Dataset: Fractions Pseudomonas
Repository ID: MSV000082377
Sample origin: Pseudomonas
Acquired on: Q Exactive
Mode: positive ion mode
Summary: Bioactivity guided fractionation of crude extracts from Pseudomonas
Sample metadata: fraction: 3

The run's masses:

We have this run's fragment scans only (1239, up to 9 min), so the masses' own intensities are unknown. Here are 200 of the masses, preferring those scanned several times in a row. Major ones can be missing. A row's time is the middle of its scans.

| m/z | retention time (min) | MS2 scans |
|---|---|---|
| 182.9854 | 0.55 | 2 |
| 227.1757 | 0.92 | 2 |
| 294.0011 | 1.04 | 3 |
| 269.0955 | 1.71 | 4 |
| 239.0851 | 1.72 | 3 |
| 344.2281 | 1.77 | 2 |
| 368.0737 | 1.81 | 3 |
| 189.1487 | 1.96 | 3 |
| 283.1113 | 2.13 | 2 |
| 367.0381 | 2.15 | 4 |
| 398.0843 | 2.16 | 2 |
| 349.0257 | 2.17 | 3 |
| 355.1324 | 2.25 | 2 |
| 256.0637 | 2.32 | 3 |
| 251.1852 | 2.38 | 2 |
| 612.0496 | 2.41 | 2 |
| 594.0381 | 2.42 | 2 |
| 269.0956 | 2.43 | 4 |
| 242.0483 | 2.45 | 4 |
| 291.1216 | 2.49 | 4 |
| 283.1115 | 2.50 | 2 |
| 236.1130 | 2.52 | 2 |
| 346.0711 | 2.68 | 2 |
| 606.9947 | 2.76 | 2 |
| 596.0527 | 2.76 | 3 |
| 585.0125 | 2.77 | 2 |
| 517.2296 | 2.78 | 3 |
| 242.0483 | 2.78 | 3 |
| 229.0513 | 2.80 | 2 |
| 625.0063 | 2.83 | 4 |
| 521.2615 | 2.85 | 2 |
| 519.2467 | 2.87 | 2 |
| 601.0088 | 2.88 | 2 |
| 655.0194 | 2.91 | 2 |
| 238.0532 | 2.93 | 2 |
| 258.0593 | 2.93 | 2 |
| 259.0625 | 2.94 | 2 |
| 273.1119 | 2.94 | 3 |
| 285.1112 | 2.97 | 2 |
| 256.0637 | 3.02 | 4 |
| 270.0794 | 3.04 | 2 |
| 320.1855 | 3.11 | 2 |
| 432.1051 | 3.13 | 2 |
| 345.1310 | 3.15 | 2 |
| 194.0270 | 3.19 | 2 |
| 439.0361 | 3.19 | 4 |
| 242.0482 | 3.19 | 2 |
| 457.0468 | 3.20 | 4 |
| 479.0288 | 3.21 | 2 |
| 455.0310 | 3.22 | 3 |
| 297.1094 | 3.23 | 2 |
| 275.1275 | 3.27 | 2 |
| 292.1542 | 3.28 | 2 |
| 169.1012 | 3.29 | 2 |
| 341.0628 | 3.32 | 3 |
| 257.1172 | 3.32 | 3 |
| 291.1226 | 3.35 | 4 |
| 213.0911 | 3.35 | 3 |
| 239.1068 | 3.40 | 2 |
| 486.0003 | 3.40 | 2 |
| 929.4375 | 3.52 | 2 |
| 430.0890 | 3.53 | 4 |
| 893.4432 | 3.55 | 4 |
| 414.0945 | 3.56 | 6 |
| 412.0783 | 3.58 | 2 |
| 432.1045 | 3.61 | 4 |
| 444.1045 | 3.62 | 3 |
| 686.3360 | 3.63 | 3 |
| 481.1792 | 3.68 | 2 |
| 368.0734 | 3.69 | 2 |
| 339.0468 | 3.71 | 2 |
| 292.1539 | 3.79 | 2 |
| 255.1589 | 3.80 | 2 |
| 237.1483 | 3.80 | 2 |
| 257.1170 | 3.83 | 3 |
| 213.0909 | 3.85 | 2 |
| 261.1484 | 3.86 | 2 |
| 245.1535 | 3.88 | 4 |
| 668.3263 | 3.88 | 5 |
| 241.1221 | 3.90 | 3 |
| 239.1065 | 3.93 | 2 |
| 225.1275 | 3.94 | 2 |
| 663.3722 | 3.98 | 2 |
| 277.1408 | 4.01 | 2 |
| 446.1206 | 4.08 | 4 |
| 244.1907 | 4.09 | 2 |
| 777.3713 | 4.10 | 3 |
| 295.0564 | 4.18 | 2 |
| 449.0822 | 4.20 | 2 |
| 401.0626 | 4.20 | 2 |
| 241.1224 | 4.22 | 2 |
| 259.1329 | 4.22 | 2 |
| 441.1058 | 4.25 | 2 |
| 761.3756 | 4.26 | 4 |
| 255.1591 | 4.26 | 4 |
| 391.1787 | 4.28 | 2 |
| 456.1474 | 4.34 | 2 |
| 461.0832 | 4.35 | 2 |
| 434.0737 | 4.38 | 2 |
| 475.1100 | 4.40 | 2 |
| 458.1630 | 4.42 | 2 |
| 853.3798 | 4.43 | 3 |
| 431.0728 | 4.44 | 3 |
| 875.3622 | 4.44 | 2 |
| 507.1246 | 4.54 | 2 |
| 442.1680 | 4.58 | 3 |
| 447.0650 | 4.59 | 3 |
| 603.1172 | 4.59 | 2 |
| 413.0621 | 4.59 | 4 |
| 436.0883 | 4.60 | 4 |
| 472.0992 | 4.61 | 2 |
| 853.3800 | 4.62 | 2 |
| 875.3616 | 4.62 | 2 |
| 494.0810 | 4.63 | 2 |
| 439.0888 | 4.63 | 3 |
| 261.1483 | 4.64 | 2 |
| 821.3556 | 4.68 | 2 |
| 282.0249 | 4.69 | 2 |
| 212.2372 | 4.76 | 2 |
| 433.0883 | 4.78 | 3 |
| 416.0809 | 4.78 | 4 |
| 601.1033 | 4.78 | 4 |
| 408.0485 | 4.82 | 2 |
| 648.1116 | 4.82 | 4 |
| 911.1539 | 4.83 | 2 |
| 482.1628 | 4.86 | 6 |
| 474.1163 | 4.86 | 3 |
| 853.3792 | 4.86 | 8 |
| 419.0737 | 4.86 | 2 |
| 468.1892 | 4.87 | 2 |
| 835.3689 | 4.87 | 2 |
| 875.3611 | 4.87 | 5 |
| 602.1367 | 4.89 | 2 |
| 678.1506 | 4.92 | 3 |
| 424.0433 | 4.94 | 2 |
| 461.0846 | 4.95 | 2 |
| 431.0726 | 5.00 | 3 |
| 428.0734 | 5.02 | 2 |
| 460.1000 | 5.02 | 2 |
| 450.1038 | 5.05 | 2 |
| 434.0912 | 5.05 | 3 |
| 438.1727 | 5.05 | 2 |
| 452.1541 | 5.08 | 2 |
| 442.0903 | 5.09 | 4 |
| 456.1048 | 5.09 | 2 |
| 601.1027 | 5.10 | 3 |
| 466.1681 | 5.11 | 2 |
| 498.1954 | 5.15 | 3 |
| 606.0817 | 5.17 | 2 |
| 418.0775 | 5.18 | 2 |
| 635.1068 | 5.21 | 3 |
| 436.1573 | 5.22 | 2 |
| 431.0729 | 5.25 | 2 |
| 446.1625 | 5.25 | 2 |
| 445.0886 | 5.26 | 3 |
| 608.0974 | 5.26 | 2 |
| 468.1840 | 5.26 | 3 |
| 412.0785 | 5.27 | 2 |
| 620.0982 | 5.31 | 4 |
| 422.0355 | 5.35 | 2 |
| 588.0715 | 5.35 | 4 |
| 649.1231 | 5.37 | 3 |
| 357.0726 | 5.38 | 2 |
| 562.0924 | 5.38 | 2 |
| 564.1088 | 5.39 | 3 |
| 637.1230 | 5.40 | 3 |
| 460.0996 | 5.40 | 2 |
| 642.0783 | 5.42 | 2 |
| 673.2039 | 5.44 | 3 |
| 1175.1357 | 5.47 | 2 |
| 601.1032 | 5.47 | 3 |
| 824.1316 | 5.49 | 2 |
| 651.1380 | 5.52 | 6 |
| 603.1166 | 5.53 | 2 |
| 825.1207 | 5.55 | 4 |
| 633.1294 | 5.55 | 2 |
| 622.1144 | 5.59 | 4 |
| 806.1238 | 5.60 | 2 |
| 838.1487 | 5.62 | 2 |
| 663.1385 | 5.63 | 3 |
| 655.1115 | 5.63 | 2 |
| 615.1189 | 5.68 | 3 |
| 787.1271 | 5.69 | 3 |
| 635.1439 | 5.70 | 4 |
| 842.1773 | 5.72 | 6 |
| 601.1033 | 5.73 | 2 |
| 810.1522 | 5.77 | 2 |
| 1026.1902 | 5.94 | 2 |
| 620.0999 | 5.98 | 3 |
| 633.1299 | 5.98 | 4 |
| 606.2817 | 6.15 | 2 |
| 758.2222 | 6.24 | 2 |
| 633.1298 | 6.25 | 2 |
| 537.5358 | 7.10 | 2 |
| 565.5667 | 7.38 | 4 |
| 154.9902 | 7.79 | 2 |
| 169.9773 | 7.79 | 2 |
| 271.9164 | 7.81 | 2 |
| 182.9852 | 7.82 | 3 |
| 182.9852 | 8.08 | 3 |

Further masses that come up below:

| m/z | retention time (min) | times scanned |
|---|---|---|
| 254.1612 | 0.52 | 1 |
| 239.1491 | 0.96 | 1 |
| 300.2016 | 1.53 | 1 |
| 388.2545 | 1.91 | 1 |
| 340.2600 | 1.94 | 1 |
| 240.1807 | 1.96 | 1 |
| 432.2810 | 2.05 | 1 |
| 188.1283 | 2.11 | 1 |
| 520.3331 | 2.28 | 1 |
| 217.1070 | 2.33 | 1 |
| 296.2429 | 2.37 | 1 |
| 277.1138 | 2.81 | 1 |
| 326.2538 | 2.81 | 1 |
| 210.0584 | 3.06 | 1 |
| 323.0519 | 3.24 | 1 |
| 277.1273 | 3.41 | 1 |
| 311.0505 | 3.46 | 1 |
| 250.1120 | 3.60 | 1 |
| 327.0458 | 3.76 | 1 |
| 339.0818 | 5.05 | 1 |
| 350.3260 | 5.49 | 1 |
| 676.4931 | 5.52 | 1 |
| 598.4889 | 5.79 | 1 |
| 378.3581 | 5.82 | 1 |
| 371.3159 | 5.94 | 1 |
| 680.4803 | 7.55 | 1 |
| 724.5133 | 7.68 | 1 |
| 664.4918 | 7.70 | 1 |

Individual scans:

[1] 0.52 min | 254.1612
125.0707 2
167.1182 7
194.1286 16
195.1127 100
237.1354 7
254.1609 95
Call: Tentatively Verpacamide A, NC(N)=NCCCC1NC(=O)C2CCCN2C1=O or a related isomer (C11H19N5O2, [M+H]+). Class: Carboxylic acids and derivatives.
Fragment ions:
m/z 167.1182 C9H15N2O+ (C2H5N3O lost)
m/z 194.1286 C10H16N3O+ (CH4N2O lost)
m/z 195.1127 C10H15N2O2+ (CH5N3 lost)
m/z 237.1354 C11H17N4O2+ (NH3 lost)
m/z 254.1609 precursor

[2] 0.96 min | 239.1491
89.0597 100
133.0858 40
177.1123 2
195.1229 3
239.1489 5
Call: [M+H]+ of C10H22O6, probably pentaethylene glycol, OCCOCCOCCOCCOCCO. Class: Organooxygen compounds.
Structure candidates for C10H22O6 [M+H]+, most likely first:
pentaethylene glycol, OCCOCCOCCOCCOCCO (0.90)
other (0.10)
Fragment ions:
m/z 89.0597 C4H9O2+ (*CCOCCO)
m/z 133.0858 C6H13O3+ (*CCOCCOCCO)
m/z 239.1489 precursor

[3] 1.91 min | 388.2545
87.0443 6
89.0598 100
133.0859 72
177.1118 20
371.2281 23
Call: Best structure, with high confidence: Octaethylene glycol, OCCOCCOCCOCCOCCOCCOCCOCCO (C16H34O9, [M+NH4]+). Class: Organooxygen compounds.
Structure candidates for C16H34O9 [M+NH4]+, most likely first:
Octaethylene glycol, OCCOCCOCCOCCOCCOCCOCCOCCO (0.90)
other (0.10)
Fragment ions:
m/z 87.0443 C4H7O2+
m/z 89.0598 C4H9O2+ (*CCOCCO)
m/z 133.0859 C6H13O3+ (*CCOCCOCCO)
m/z 177.1118 C8H17O4+ (*CCOCCOCCOCCO)
m/z 371.2281 C16H35O9+ (NH3 lost)

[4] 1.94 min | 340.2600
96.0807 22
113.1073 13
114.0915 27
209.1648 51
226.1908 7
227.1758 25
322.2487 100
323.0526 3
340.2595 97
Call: [M+H]+ of C18H33N3O3; best candidate, uncertain: O=C1CCCCCNC(=O)CCCCCNC(=O)CCCCCN1. Class: Lactams.
Structure candidates for C18H33N3O3 [M+H]+, most likely first:
O=C1CCCCCNC(=O)CCCCCNC(=O)CCCCCN1 (0.63)
other (0.37)
Fragment ions:
m/z 96.0807 C6H10N+
m/z 113.1073 C6H13N2+
m/z 114.0915 C6H12NO+
m/z 209.1648 C12H21N2O+
m/z 226.1908 C12H24N3O+
m/z 227.1758 C12H23N2O2+
m/z 322.2487 C18H32N3O2+ (H2O lost)
m/z 340.2595 precursor

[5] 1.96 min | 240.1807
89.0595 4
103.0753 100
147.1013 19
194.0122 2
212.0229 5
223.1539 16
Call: Best structure, with high confidence: Tetraglyme, COCCOCCOCCOCCOC (C10H22O5, [M+NH4]+). Class: Organooxygen compounds.
Structure candidates for C10H22O5 [M+NH4]+, most likely first:
Tetraglyme, COCCOCCOCCOCCOC (0.97)
other (0.03)
Fragment ions:
m/z 89.0595 C4H9O2+ (*COCCOC)
m/z 103.0753 C5H11O2+ (*CCOCCOC)
m/z 147.1013 C7H15O3+ (*CCOCCOCCOC)
m/z 223.1539 C10H23O5+ (NH3 lost)

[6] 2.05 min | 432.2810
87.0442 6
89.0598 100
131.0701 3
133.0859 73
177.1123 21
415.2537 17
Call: [M+NH4]+ of C18H38O10, probably Nonaethylene glycol, OCCOCCOCCOCCOCCOCCOCCOCCOCCO. Class: Organooxygen compounds.
Structure candidates for C18H38O10 [M+NH4]+, most likely first:
Nonaethylene glycol, OCCOCCOCCOCCOCCOCCOCCOCCOCCO (0.88)
other (0.12)
Fragment ions:
m/z 87.0442 C4H7O2+
m/z 89.0598 C4H9O2+ (*CCOCCO)
m/z 133.0859 C6H13O3+ (*CCOCCOCCO)
m/z 177.1123 C8H17O4+ (*CCOCCOCCOCCO)
m/z 415.2537 C18H39O10+ (NH3 lost)

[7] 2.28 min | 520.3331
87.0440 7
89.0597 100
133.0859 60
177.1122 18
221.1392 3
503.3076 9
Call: Neutral formula C22H46O12 ([M+NH4]+); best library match undecaethylene glycol, SMILES OCCOCCOCCOCCOCCOCCOCCOCCOCCOCCOCCO. Class: Organic oxygen compounds / Organooxygen compounds.
Fragment ions:
m/z 87.0440 C4H7O2+
m/z 89.0597 C4H9O2+ (*CCOCCO)
m/z 133.0859 C6H13O3+ (*CCOCCOCCO)
m/z 177.1122 C8H17O4+ (*CCOCCOCCOCCO)
m/z 221.1392 C10H21O5+ (*CCOCCOCCOCCOCCO)
m/z 503.3076 C22H47O12+ (NH3 lost)

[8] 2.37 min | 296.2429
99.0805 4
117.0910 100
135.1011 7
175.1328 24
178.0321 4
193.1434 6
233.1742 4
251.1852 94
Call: [M+NH4]+ of C14H30O5; best candidate, uncertain: CCOCC(C)OCC(C)OCC(C)OCC(C)O. Class: Organooxygen compounds.
Structure candidates for C14H30O5 [M+NH4]+, most likely first:
CCOCC(C)OCC(C)OCC(C)OCC(C)O (0.53)
2-[2-[2-(2-ethoxypropoxy)propoxy]propoxy]propan-1-ol, CCOC(C)COC(C)COC(C)COC(C)CO (0.06)
other (0.41)
Fragment ions:
m/z 99.0805 C6H11O+
m/z 117.0910 C6H13O2+
m/z 135.1011 C6H15O3+
m/z 193.1434 C9H21O4+
m/z 251.1852 C12H27O5+ (C2H7N lost)

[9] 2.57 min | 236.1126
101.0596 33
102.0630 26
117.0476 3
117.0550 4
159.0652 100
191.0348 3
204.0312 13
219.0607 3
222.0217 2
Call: [M+NH4]+ of C9H14O6, probably triacetin, CC(=O)OCC(COC(C)=O)OC(C)=O.
Structure candidates for C9H14O6 [M+NH4]+, most likely first:
triacetin, CC(=O)OCC(COC(C)=O)OC(C)=O (0.72)
1,1-diacetyloxypropan-2-yl acetate, CC(=O)OC(C)C(OC(C)=O)OC(C)=O (0.06)
other (0.22)
Fragment ions:
m/z 101.0596 C5H9O2+
m/z 159.0652 C7H11O4+ (C2H7NO2 lost)

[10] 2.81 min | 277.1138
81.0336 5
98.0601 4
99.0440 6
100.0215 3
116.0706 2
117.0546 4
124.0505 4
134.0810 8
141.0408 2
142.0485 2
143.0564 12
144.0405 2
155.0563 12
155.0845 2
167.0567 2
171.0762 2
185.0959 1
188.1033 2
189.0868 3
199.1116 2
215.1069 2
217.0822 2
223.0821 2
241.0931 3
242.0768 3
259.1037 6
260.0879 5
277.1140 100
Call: [M+H]+ of C9H16N4O6, probably 5-amino-6-(D-ribitylamino)uracil, Nc1c(NCC(O)C(O)C(O)CO)[nH]c(=O)[nH]c1=O.
Structure candidates for C9H16N4O6 [M+H]+, most likely first:
5-amino-6-(D-ribitylamino)uracil, Nc1c(NCC(O)C(O)C(O)CO)[nH]c(=O)[nH]c1=O (0.82)
other (0.18)
Fragment ions:
m/z 81.0336 C5H5O+
m/z 98.0601 C5H8NO+
m/z 99.0440 C5H7O2+
m/z 116.0706 C5H10NO2+
m/z 117.0546 C5H9O3+
m/z 124.0505 C5H6N3O+
m/z 134.0810 C5H12NO3+
m/z 141.0408 C4H5N4O2+ (*Nc1[nH]c(=O)[nH]c(=O)c1N)
m/z 142.0485 C4H6N4O2+•
m/z 143.0564 C4H7N4O2+ (*Nc1[nH]c(=O)[nH]c(=O)c1N)
m/z 144.0405 C4H6N3O3+
m/z 155.0563 C5H7N4O2+ (*CNc1[nH]c(=O)[nH]c(=O)c1N)
m/z 167.0567 C6H7N4O2+
m/z 171.0762 C7H11N2O3+
m/z 188.1033 C7H14N3O3+ (C2H3NO3 lost)
m/z 189.0868 C7H13N2O4+ (C2H4N2O2 lost)
m/z 217.0822 C8H13N2O5+ (CH4N2O lost)
m/z 223.0821 C9H11N4O3+ (3 H2O lost)
m/z 241.0931 C9H13N4O4+ (2 H2O lost)
m/z 242.0768 C9H12N3O5+ (H2O + NH3 lost)
m/z 259.1037 C9H15N4O5+ (H2O lost)
m/z 260.0879 C9H14N3O6+ (NH3 lost)
m/z 277.1140 precursor

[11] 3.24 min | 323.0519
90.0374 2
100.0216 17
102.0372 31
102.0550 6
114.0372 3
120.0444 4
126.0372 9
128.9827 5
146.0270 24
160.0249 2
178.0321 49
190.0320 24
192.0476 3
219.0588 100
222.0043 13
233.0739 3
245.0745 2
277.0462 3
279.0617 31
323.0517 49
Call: [M+H]+ of C14H14N2O3S2, probably CN1C(C(=O)O)CSC1c1csc(-c2ccccc2O)n1. Class: Carboxylic acids and derivatives.
Structure candidates for C14H14N2O3S2 [M+H]+, most likely first:
CN1C(C(=O)O)CSC1c1csc(-c2ccccc2O)n1 (0.72)
other (0.28)
Fragment ions:
m/z 100.0216 C4H6NS+
m/z 102.0372 C4H8NS+
m/z 102.0550 C4H8NO2+
m/z 126.0372 C6H8NS+
m/z 128.9827 C5H5S2+
m/z 146.0270 C5H8NO2S+ (*C1SCC(C(=O)O)N1C)
m/z 178.0321 C9H8NOS+ (*c1csc(-c2ccccc2O)n1)
m/z 190.0320 C10H8NOS+
m/z 219.0588 C11H11N2OS+
m/z 222.0043 C10H8NOS2+
m/z 279.0617 C13H15N2OS2+ (CO2 lost)
m/z 323.0517 precursor

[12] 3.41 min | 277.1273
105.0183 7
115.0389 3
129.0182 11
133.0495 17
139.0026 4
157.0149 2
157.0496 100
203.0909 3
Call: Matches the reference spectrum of Triethyl citrate. Formula C12H20O7, ion [M+H]+, structure CCOC(=O)CC(O)(CC(=O)OCC)C(=O)OCC. Compound class: Organic acids and derivatives / Carboxylic acids and derivatives.
Fragment ions:
m/z 105.0183 C3H5O4+
m/z 115.0389 C5H7O3+
m/z 129.0182 C5H5O4+
m/z 133.0495 C5H9O4+
m/z 157.0496 C7H9O4+
m/z 203.0909 C9H15O5+ (C3H6O2 lost)

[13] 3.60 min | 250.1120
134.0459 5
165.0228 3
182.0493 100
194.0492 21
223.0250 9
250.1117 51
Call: [M+H]+ of C11H15N5S; best candidate, uncertain: N-(3-methylbut-2-enyl)-2-methylsulfanyl-7H-purin-6-amine, CSc1nc(NCC=C(C)C)c2[nH]cnc2n1.
Structure candidates for C11H15N5S [M+H]+, most likely first:
N-(3-methylbut-2-enyl)-2-methylsulfanyl-7H-purin-6-amine, CSc1nc(NCC=C(C)C)c2[nH]cnc2n1 (0.60)
other (0.40)
Fragment ions:
m/z 134.0459 C5H4N5+
m/z 182.0493 C6H8N5S+ (C5H8 lost)
m/z 194.0492 C7H8N5S+ (C4H8 lost)
m/z 250.1117 precursor

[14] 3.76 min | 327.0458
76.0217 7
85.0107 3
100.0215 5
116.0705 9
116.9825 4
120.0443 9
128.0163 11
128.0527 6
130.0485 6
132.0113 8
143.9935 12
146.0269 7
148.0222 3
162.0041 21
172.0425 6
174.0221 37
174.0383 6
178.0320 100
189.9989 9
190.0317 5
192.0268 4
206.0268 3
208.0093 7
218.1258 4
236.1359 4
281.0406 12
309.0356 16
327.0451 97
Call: Tentatively O=C(NC(CS)C(=O)O)C1CSC(c2ccccc2O)=N1 or a related isomer (C13H14N2O4S2, [M+H]+). Class: Carboxylic acids and derivatives.
Structure candidates for C13H14N2O4S2 [M+H]+, most likely first:
O=C(NC(CS)C(=O)O)C1CSC(c2ccccc2O)=N1 (0.37)
other (0.63)
Fragment ions:
m/z 76.0217 C2H6NS+
m/z 100.0215 C4H6NS+
m/z 116.0705 C5H10NO2+
m/z 120.0443 C7H6NO+
m/z 128.0163 C5H6NOS+
m/z 128.0527 C6H10NS+
m/z 132.0113 C4H6NO2S+
m/z 143.9935 C5H6NS2+
m/z 146.0269 C5H8NO2S+
m/z 162.0041 C5H8NOS2+
m/z 172.0425 C7H10NO2S+
m/z 174.0221 C6H8NO3S+
m/z 178.0320 C9H8NOS+
m/z 189.9989 C6H8NO2S2+
m/z 190.0317 C10H8NOS+
m/z 208.0093 C6H10NO3S2+
m/z 281.0406 C12H13N2O2S2+ (CH2O2 lost)
m/z 309.0356 C13H13N2O3S2+ (H2O lost)
m/z 327.0451 precursor

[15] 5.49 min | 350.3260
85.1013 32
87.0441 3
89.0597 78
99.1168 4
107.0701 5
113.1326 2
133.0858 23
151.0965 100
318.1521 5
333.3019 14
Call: Tentatively 2-[2-(2-tridecoxyethoxy)ethoxy]ethanol, CCCCCCCCCCCCCOCCOCCOCCO or a related isomer (C19H40O4, [M+NH4]+). Class: Organooxygen compounds.
Fragment ions:
m/z 85.1013 C6H13+
m/z 107.0701 C4H11O3+
m/z 151.0965 C6H15O4+

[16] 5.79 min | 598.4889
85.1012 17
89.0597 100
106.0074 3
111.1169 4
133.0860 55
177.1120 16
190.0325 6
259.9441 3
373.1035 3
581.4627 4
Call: Tentatively CCCCCCCCCCCCCCCOCCOCCOCCOCCOCCOCCOCCOCCO or a related isomer (C31H64O9, [M+NH4]+). Class: Organooxygen compounds.
Fragment ions:
m/z 85.1012 C6H13+
m/z 111.1169 C8H15+

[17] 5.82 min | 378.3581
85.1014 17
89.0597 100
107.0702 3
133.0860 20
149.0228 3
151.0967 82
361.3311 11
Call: Tentatively 2-[2-(2-pentadecoxyethoxy)ethoxy]ethanol, CCCCCCCCCCCCCCCOCCOCCOCCO or a related isomer (C21H44O4, [M+NH4]+). Class: Organooxygen compounds.
Fragment ions:
m/z 85.1014 C6H13+
m/z 151.0967 C6H15O4+
m/z 361.3311 C21H45O4+ (NH3 lost)

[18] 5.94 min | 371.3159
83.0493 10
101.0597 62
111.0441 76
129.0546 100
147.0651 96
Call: C22H42O4, seen as [M+H]+. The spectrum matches Di(2-ethylhexyl) adipate, CCCCC(CC)COC(=O)CCCCC(=O)OCC(CC)CCCC (MSI level 2). No standard was run, so an isomer is possible. Compound class: Lipids and lipid-like molecules > Fatty Acyls.
Fragment ions:
m/z 83.0493 C5H7O+
m/z 101.0597 C5H9O2+
m/z 111.0441 C6H7O2+
m/z 129.0546 C6H9O3+
m/z 147.0651 C6H11O4+

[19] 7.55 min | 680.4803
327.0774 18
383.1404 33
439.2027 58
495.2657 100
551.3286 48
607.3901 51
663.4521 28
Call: [M+NH4]+ of C42H63O4P, probably Tris(2,4-di-tert-butylphenyl)phosphate, CC(C)(C)c1ccc(OP(=O)(Oc2ccc(C(C)(C)C)cc2C(C)(C)C)Oc2ccc(C(C)(C)C)cc2C(C)(C)C)c(C(C)(C)C)c1. Class: Organic phosphoric acids and derivatives.
Structure candidates for C42H63O4P [M+NH4]+, most likely first:
Tris(2,4-di-tert-butylphenyl)phosphate, CC(C)(C)c1ccc(OP(=O)(Oc2ccc(C(C)(C)C)cc2C(C)(C)C)Oc2ccc(C(C)(C)C)cc2C(C)(C)C)c(C(C)(C)C)c1 (0.84)
other (0.16)
Fragment ions:
m/z 327.0774 C18H16O4P+
m/z 383.1404 C22H24O4P+
m/z 439.2027 C26H32O4P+
m/z 495.2657 C30H40O4P+
m/z 551.3286 C34H48O4P+
m/z 607.3901 C38H56O4P+ (C4H11N lost)
m/z 663.4521 C42H64O4P+ (NH3 lost)

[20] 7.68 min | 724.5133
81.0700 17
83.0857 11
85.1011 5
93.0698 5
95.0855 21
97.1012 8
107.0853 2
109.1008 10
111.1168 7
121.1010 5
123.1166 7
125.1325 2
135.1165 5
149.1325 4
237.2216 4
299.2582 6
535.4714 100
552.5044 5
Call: phosphatidylglycerol (or its isomer BMP); PG 31:1; C37H71O10P; [M+NH4]+.
Fragment ions:
m/z 81.0700 C6H9+
m/z 83.0857 C6H11+
m/z 85.1011 C6H13+
m/z 93.0698 C7H9+
m/z 95.0855 C7H11+
m/z 97.1012 C7H13+
m/z 109.1008 C8H13+
m/z 111.1168 C8H15+
m/z 121.1010 C9H13+
m/z 123.1166 C9H15+
m/z 135.1165 C10H15+
m/z 237.2216 C16H29O+
m/z 299.2582 C18H35O3+
m/z 535.4714 C34H63O4+

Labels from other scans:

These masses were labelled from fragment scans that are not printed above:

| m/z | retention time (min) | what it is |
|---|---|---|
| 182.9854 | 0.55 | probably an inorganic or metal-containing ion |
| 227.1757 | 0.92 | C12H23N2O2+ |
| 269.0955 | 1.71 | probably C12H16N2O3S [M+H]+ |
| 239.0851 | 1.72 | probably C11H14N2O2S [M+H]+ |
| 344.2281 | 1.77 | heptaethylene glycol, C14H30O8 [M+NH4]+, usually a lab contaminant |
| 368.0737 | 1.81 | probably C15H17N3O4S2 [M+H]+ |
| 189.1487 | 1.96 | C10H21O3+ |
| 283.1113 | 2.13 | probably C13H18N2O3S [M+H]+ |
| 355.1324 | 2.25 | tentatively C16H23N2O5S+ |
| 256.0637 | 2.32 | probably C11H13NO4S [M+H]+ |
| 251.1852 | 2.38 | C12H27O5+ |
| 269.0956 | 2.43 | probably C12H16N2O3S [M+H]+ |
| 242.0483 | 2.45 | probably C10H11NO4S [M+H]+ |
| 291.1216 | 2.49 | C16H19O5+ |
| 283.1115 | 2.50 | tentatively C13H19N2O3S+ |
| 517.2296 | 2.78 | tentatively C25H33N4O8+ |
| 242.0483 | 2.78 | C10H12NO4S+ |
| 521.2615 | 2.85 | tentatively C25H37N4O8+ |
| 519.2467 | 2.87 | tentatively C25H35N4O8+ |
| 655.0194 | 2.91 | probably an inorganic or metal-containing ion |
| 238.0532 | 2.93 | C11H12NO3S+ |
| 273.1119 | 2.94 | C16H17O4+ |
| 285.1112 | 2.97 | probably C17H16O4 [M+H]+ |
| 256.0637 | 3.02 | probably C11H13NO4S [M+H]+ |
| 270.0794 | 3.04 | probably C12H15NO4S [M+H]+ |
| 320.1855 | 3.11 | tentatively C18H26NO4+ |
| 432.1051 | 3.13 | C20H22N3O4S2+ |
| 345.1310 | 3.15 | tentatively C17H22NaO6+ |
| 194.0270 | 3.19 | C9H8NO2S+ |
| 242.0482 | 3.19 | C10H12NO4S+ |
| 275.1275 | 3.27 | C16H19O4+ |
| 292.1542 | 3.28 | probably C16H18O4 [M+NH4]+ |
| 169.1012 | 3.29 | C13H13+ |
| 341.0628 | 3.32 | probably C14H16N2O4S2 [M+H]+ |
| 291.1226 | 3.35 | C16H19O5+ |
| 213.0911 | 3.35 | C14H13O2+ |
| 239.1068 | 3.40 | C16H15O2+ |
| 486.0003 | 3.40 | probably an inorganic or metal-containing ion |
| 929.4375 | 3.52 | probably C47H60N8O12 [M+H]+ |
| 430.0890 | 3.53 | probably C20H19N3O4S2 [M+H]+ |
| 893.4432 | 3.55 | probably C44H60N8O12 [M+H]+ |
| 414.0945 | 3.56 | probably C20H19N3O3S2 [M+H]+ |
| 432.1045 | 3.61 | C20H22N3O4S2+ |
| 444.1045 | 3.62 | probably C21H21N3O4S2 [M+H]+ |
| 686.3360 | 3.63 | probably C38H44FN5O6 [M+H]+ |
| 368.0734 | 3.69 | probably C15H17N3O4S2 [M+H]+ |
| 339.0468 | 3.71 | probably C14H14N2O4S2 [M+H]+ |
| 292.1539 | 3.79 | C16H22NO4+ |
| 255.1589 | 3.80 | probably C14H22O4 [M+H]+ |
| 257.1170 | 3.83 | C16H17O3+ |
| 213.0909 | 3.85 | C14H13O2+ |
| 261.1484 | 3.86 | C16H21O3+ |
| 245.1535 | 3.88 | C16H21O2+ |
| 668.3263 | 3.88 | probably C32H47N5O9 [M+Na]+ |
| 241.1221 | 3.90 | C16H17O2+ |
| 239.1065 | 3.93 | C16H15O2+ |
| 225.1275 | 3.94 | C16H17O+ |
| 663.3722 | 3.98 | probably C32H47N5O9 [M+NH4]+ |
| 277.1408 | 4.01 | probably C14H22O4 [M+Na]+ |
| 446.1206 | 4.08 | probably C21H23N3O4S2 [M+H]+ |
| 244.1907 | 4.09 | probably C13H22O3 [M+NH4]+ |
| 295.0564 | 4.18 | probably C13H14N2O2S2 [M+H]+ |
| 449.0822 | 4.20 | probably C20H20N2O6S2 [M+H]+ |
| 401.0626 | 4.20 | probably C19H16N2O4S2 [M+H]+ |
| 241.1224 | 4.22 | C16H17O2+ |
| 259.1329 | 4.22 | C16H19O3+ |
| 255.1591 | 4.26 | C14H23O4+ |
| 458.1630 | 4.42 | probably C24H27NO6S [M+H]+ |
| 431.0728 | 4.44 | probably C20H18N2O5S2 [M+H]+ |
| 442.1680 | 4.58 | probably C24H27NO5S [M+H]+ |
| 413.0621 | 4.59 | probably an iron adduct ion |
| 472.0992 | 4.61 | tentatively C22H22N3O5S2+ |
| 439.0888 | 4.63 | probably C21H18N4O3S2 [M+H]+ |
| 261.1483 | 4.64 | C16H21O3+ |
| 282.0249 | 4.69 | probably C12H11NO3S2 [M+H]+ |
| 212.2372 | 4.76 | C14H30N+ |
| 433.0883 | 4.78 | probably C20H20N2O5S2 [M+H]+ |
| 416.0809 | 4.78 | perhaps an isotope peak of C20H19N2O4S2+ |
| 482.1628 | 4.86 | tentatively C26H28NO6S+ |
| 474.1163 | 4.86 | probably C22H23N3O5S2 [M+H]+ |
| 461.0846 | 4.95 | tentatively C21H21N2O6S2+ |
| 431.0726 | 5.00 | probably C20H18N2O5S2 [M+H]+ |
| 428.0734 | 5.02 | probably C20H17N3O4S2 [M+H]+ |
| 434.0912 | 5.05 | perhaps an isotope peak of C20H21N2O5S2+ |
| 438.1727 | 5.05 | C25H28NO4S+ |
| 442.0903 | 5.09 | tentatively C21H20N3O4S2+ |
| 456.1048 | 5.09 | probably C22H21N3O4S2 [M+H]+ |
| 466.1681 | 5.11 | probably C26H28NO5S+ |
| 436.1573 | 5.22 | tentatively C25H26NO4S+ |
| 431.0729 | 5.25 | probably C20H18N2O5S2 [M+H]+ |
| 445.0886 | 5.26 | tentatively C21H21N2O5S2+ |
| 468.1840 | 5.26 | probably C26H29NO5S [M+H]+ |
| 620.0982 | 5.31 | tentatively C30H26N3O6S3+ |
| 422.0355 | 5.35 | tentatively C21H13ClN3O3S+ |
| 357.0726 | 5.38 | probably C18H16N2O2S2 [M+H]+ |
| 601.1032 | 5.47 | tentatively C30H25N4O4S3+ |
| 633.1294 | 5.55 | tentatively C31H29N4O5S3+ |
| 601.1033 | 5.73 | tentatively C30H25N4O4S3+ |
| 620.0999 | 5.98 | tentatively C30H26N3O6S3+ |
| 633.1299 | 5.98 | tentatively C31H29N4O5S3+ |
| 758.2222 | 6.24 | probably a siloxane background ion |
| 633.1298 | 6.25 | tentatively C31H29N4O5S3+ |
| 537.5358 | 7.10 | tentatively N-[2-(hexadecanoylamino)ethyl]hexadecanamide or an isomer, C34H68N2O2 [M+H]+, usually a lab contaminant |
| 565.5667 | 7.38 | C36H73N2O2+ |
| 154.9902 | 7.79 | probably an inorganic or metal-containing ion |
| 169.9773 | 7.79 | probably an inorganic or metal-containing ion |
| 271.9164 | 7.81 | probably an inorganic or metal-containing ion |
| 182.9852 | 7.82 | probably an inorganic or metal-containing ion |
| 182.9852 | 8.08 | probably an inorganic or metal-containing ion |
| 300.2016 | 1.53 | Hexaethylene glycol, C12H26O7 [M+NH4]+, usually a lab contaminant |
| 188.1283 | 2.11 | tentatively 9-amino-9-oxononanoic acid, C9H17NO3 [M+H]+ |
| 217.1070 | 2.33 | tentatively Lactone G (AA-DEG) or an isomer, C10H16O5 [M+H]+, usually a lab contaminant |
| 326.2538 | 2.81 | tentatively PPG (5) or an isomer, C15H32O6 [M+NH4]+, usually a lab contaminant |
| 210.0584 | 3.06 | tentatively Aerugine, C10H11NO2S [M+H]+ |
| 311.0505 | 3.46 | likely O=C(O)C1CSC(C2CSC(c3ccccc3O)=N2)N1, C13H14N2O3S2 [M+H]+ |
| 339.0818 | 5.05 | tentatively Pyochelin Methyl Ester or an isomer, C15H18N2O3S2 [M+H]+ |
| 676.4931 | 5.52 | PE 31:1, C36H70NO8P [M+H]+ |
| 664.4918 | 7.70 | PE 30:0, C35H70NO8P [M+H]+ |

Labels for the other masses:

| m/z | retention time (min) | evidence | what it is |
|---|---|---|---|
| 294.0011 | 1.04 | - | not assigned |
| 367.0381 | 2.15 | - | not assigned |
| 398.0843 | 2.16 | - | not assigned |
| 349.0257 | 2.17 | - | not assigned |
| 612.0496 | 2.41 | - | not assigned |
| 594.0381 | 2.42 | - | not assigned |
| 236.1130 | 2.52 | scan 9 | likely triacetin, C9H14O6 [M+NH4]+ |
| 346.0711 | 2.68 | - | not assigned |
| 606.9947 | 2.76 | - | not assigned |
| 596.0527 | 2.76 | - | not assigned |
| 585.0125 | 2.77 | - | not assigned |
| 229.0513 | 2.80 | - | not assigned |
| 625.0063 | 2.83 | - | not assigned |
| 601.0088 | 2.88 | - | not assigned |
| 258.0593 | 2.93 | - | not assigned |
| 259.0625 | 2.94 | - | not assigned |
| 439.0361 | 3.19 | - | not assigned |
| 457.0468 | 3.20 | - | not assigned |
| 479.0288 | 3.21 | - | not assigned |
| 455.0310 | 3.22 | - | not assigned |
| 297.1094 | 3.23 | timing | probably [M+Na]+ of the molecule that gives 292.1542 (C16H18O4) |
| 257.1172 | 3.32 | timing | probably [M+H-H2O]+ of the molecule that gives 292.1542 (C16H18O4) |
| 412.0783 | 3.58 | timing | probably [M+H-H2O]+ of the molecule that gives 430.0890 (C20H19N3O4S2) |
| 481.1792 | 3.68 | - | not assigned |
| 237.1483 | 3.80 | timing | probably [M+H-H2O]+ of the molecule that gives 255.1589 (C14H22O4) |
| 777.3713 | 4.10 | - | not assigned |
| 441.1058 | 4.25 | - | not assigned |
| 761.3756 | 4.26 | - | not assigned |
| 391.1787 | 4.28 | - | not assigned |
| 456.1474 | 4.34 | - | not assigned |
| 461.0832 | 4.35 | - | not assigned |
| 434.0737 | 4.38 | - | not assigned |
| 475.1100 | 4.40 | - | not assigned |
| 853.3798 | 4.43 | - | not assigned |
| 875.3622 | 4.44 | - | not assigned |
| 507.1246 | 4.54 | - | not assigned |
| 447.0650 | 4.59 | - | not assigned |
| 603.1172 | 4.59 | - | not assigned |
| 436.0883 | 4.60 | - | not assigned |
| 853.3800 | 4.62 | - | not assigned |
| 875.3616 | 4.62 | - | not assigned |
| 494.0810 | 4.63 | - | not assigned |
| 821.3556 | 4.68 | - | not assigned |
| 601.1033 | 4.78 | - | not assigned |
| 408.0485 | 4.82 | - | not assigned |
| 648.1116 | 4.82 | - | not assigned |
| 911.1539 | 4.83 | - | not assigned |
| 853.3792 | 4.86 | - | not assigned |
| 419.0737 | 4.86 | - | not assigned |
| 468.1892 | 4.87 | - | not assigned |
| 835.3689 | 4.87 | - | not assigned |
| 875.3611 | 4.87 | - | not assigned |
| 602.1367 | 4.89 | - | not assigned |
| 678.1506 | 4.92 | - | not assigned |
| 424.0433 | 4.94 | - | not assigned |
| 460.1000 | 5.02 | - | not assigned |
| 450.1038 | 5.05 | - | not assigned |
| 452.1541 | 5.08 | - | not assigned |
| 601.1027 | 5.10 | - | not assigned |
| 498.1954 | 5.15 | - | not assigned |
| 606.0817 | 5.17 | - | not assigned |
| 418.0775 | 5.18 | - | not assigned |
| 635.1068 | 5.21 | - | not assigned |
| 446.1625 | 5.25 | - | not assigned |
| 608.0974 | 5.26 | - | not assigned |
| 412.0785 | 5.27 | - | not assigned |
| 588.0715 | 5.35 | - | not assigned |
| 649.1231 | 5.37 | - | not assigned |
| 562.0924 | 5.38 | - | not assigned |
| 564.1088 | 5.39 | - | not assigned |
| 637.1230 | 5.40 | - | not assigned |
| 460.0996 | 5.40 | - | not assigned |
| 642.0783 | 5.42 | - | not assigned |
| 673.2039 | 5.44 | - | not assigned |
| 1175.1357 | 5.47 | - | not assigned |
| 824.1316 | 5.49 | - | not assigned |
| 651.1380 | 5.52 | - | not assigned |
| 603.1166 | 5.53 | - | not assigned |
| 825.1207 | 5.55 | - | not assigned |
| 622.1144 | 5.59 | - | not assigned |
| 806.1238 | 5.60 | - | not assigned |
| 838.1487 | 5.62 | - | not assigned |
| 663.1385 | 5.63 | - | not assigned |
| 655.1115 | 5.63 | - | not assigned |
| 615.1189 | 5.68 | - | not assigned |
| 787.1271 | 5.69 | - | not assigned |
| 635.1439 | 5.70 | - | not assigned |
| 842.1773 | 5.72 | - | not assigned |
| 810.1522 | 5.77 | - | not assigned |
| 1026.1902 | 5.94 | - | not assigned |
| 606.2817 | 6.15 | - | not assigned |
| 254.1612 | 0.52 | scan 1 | tentatively Verpacamide A or an isomer, C11H19N5O2 [M+H]+ |
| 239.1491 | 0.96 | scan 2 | likely pentaethylene glycol, C10H22O6 [M+H]+, usually a lab contaminant |
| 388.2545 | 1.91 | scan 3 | Octaethylene glycol, C16H34O9 [M+NH4]+, usually a lab contaminant |
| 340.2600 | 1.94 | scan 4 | tentatively O=C1CCCCCNC(=O)CCCCCNC(=O)CCCCCN1, C18H33N3O3 [M+H]+, usually a lab contaminant |
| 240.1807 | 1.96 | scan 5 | Tetraglyme, C10H22O5 [M+NH4]+, usually a lab contaminant |
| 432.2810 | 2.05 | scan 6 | likely Nonaethylene glycol, C18H38O10 [M+NH4]+, usually a lab contaminant |
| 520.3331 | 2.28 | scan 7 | putatively undecaethylene glycol, C22H46O12 [M+NH4]+, usually a lab contaminant |
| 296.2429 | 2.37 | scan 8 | tentatively CCOCC(C)OCC(C)OCC(C)OCC(C)O, C14H30O5 [M+NH4]+, usually a lab contaminant |
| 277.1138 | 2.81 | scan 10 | likely 5-amino-6-(D-ribitylamino)uracil, C9H16N4O6 [M+H]+ |
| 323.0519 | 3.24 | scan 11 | likely CN1C(C(=O)O)CSC1c1csc(-c2ccccc2O)n1, C14H14N2O3S2 [M+H]+ |
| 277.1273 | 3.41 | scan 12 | putatively Triethyl citrate, C12H20O7 [M+H]+, usually a lab contaminant |
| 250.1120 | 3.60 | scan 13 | tentatively N-(3-methylbut-2-enyl)-2-methylsulfanyl-7H-purin-6-amine, C11H15N5S [M+H]+ |
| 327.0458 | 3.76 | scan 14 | tentatively O=C(NC(CS)C(=O)O)C1CSC(c2ccccc2O)=N1 or an isomer, C13H14N2O4S2 [M+H]+ |
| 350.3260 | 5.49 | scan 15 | tentatively 2-[2-(2-tridecoxyethoxy)ethoxy]ethanol or an isomer, C19H40O4 [M+NH4]+, usually a lab contaminant |
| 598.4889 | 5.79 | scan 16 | tentatively CCCCCCCCCCCCCCCOCCOCCOCCOCCOCCOCCOCCOCCO or an isomer, C31H64O9 [M+NH4]+, usually a lab contaminant |
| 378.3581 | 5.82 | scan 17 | tentatively 2-[2-(2-pentadecoxyethoxy)ethoxy]ethanol or an isomer, C21H44O4 [M+NH4]+, usually a lab contaminant |
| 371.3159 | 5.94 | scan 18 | putatively Di(2-ethylhexyl) adipate, C22H42O4 [M+H]+, usually a lab contaminant |
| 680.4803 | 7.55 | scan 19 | likely Tris(2,4-di-tert-butylphenyl)phosphate, C42H63O4P [M+NH4]+, usually a lab contaminant |
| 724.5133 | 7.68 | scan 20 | PG 31:1 or its isomer BMP, C37H71O10P [M+NH4]+ |

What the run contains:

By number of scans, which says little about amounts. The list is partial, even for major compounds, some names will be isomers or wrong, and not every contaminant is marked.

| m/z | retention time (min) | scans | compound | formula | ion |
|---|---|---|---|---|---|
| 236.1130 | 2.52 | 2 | likely triacetin | C9H14O6 | [M+NH4]+ |
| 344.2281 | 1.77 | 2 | heptaethylene glycol, usually a lab contaminant | C14H30O8 | [M+NH4]+ |
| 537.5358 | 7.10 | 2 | tentatively N-[2-(hexadecanoylamino)ethyl]hexadecanamide or an isomer, usually a lab contaminant | C34H68N2O2 | [M+H]+ |
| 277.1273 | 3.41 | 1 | putatively Triethyl citrate, usually a lab contaminant | C12H20O7 | [M+H]+ |
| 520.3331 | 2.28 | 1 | putatively undecaethylene glycol, usually a lab contaminant | C22H46O12 | [M+NH4]+ |
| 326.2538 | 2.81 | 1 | tentatively PPG (5) or an isomer, usually a lab contaminant | C15H32O6 | [M+NH4]+ |
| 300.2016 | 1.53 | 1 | Hexaethylene glycol, usually a lab contaminant | C12H26O7 | [M+NH4]+ |
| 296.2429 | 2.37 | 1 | tentatively CCOCC(C)OCC(C)OCC(C)OCC(C)O, usually a lab contaminant | C14H30O5 | [M+NH4]+ |
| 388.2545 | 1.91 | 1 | Octaethylene glycol, usually a lab contaminant | C16H34O9 | [M+NH4]+ |
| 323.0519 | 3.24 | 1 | likely CN1C(C(=O)O)CSC1c1csc(-c2ccccc2O)n1 | C14H14N2O3S2 | [M+H]+ |
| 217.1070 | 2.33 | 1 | tentatively Lactone G (AA-DEG) or an isomer, usually a lab contaminant | C10H16O5 | [M+H]+ |
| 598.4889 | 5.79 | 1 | tentatively CCCCCCCCCCCCCCCOCCOCCOCCOCCOCCOCCOCCOCCO or an isomer, usually a lab contaminant | C31H64O9 | [M+NH4]+ |
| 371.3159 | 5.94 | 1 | putatively Di(2-ethylhexyl) adipate, usually a lab contaminant | C22H42O4 | [M+H]+ |
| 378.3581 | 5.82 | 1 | tentatively 2-[2-(2-pentadecoxyethoxy)ethoxy]ethanol or an isomer, usually a lab contaminant | C21H44O4 | [M+NH4]+ |
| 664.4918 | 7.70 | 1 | PE 30:0 | C35H70NO8P | [M+H]+ |
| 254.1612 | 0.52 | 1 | tentatively Verpacamide A or an isomer | C11H19N5O2 | [M+H]+ |
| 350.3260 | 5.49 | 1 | tentatively 2-[2-(2-tridecoxyethoxy)ethoxy]ethanol or an isomer, usually a lab contaminant | C19H40O4 | [M+NH4]+ |
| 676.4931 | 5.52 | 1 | PE 31:1 | C36H70NO8P | [M+H]+ |
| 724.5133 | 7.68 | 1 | PG 31:1 or its isomer BMP | C37H71O10P | [M+NH4]+ |
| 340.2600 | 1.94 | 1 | tentatively O=C1CCCCCNC(=O)CCCCCNC(=O)CCCCCN1, usually a lab contaminant | C18H33N3O3 | [M+H]+ |
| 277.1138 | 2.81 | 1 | likely 5-amino-6-(D-ribitylamino)uracil | C9H16N4O6 | [M+H]+ |
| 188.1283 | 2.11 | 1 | tentatively 9-amino-9-oxononanoic acid | C9H17NO3 | [M+H]+ |
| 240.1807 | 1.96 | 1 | Tetraglyme, usually a lab contaminant | C10H22O5 | [M+NH4]+ |
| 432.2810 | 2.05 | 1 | likely Nonaethylene glycol, usually a lab contaminant | C18H38O10 | [M+NH4]+ |
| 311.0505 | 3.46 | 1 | likely O=C(O)C1CSC(C2CSC(c3ccccc3O)=N2)N1 | C13H14N2O3S2 | [M+H]+ |
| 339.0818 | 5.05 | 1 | tentatively Pyochelin Methyl Ester or an isomer | C15H18N2O3S2 | [M+H]+ |
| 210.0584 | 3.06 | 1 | tentatively Aerugine | C10H11NO2S | [M+H]+ |
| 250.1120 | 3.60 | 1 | tentatively N-(3-methylbut-2-enyl)-2-methylsulfanyl-7H-purin-6-amine | C11H15N5S | [M+H]+ |
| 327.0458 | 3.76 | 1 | tentatively O=C(NC(CS)C(=O)O)C1CSC(c2ccccc2O)=N1 or an isomer | C13H14N2O4S2 | [M+H]+ |
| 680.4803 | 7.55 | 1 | likely Tris(2,4-di-tert-butylphenyl)phosphate, usually a lab contaminant | C42H63O4P | [M+NH4]+ |
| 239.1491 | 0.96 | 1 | likely pentaethylene glycol, usually a lab contaminant | C10H22O6 | [M+H]+ |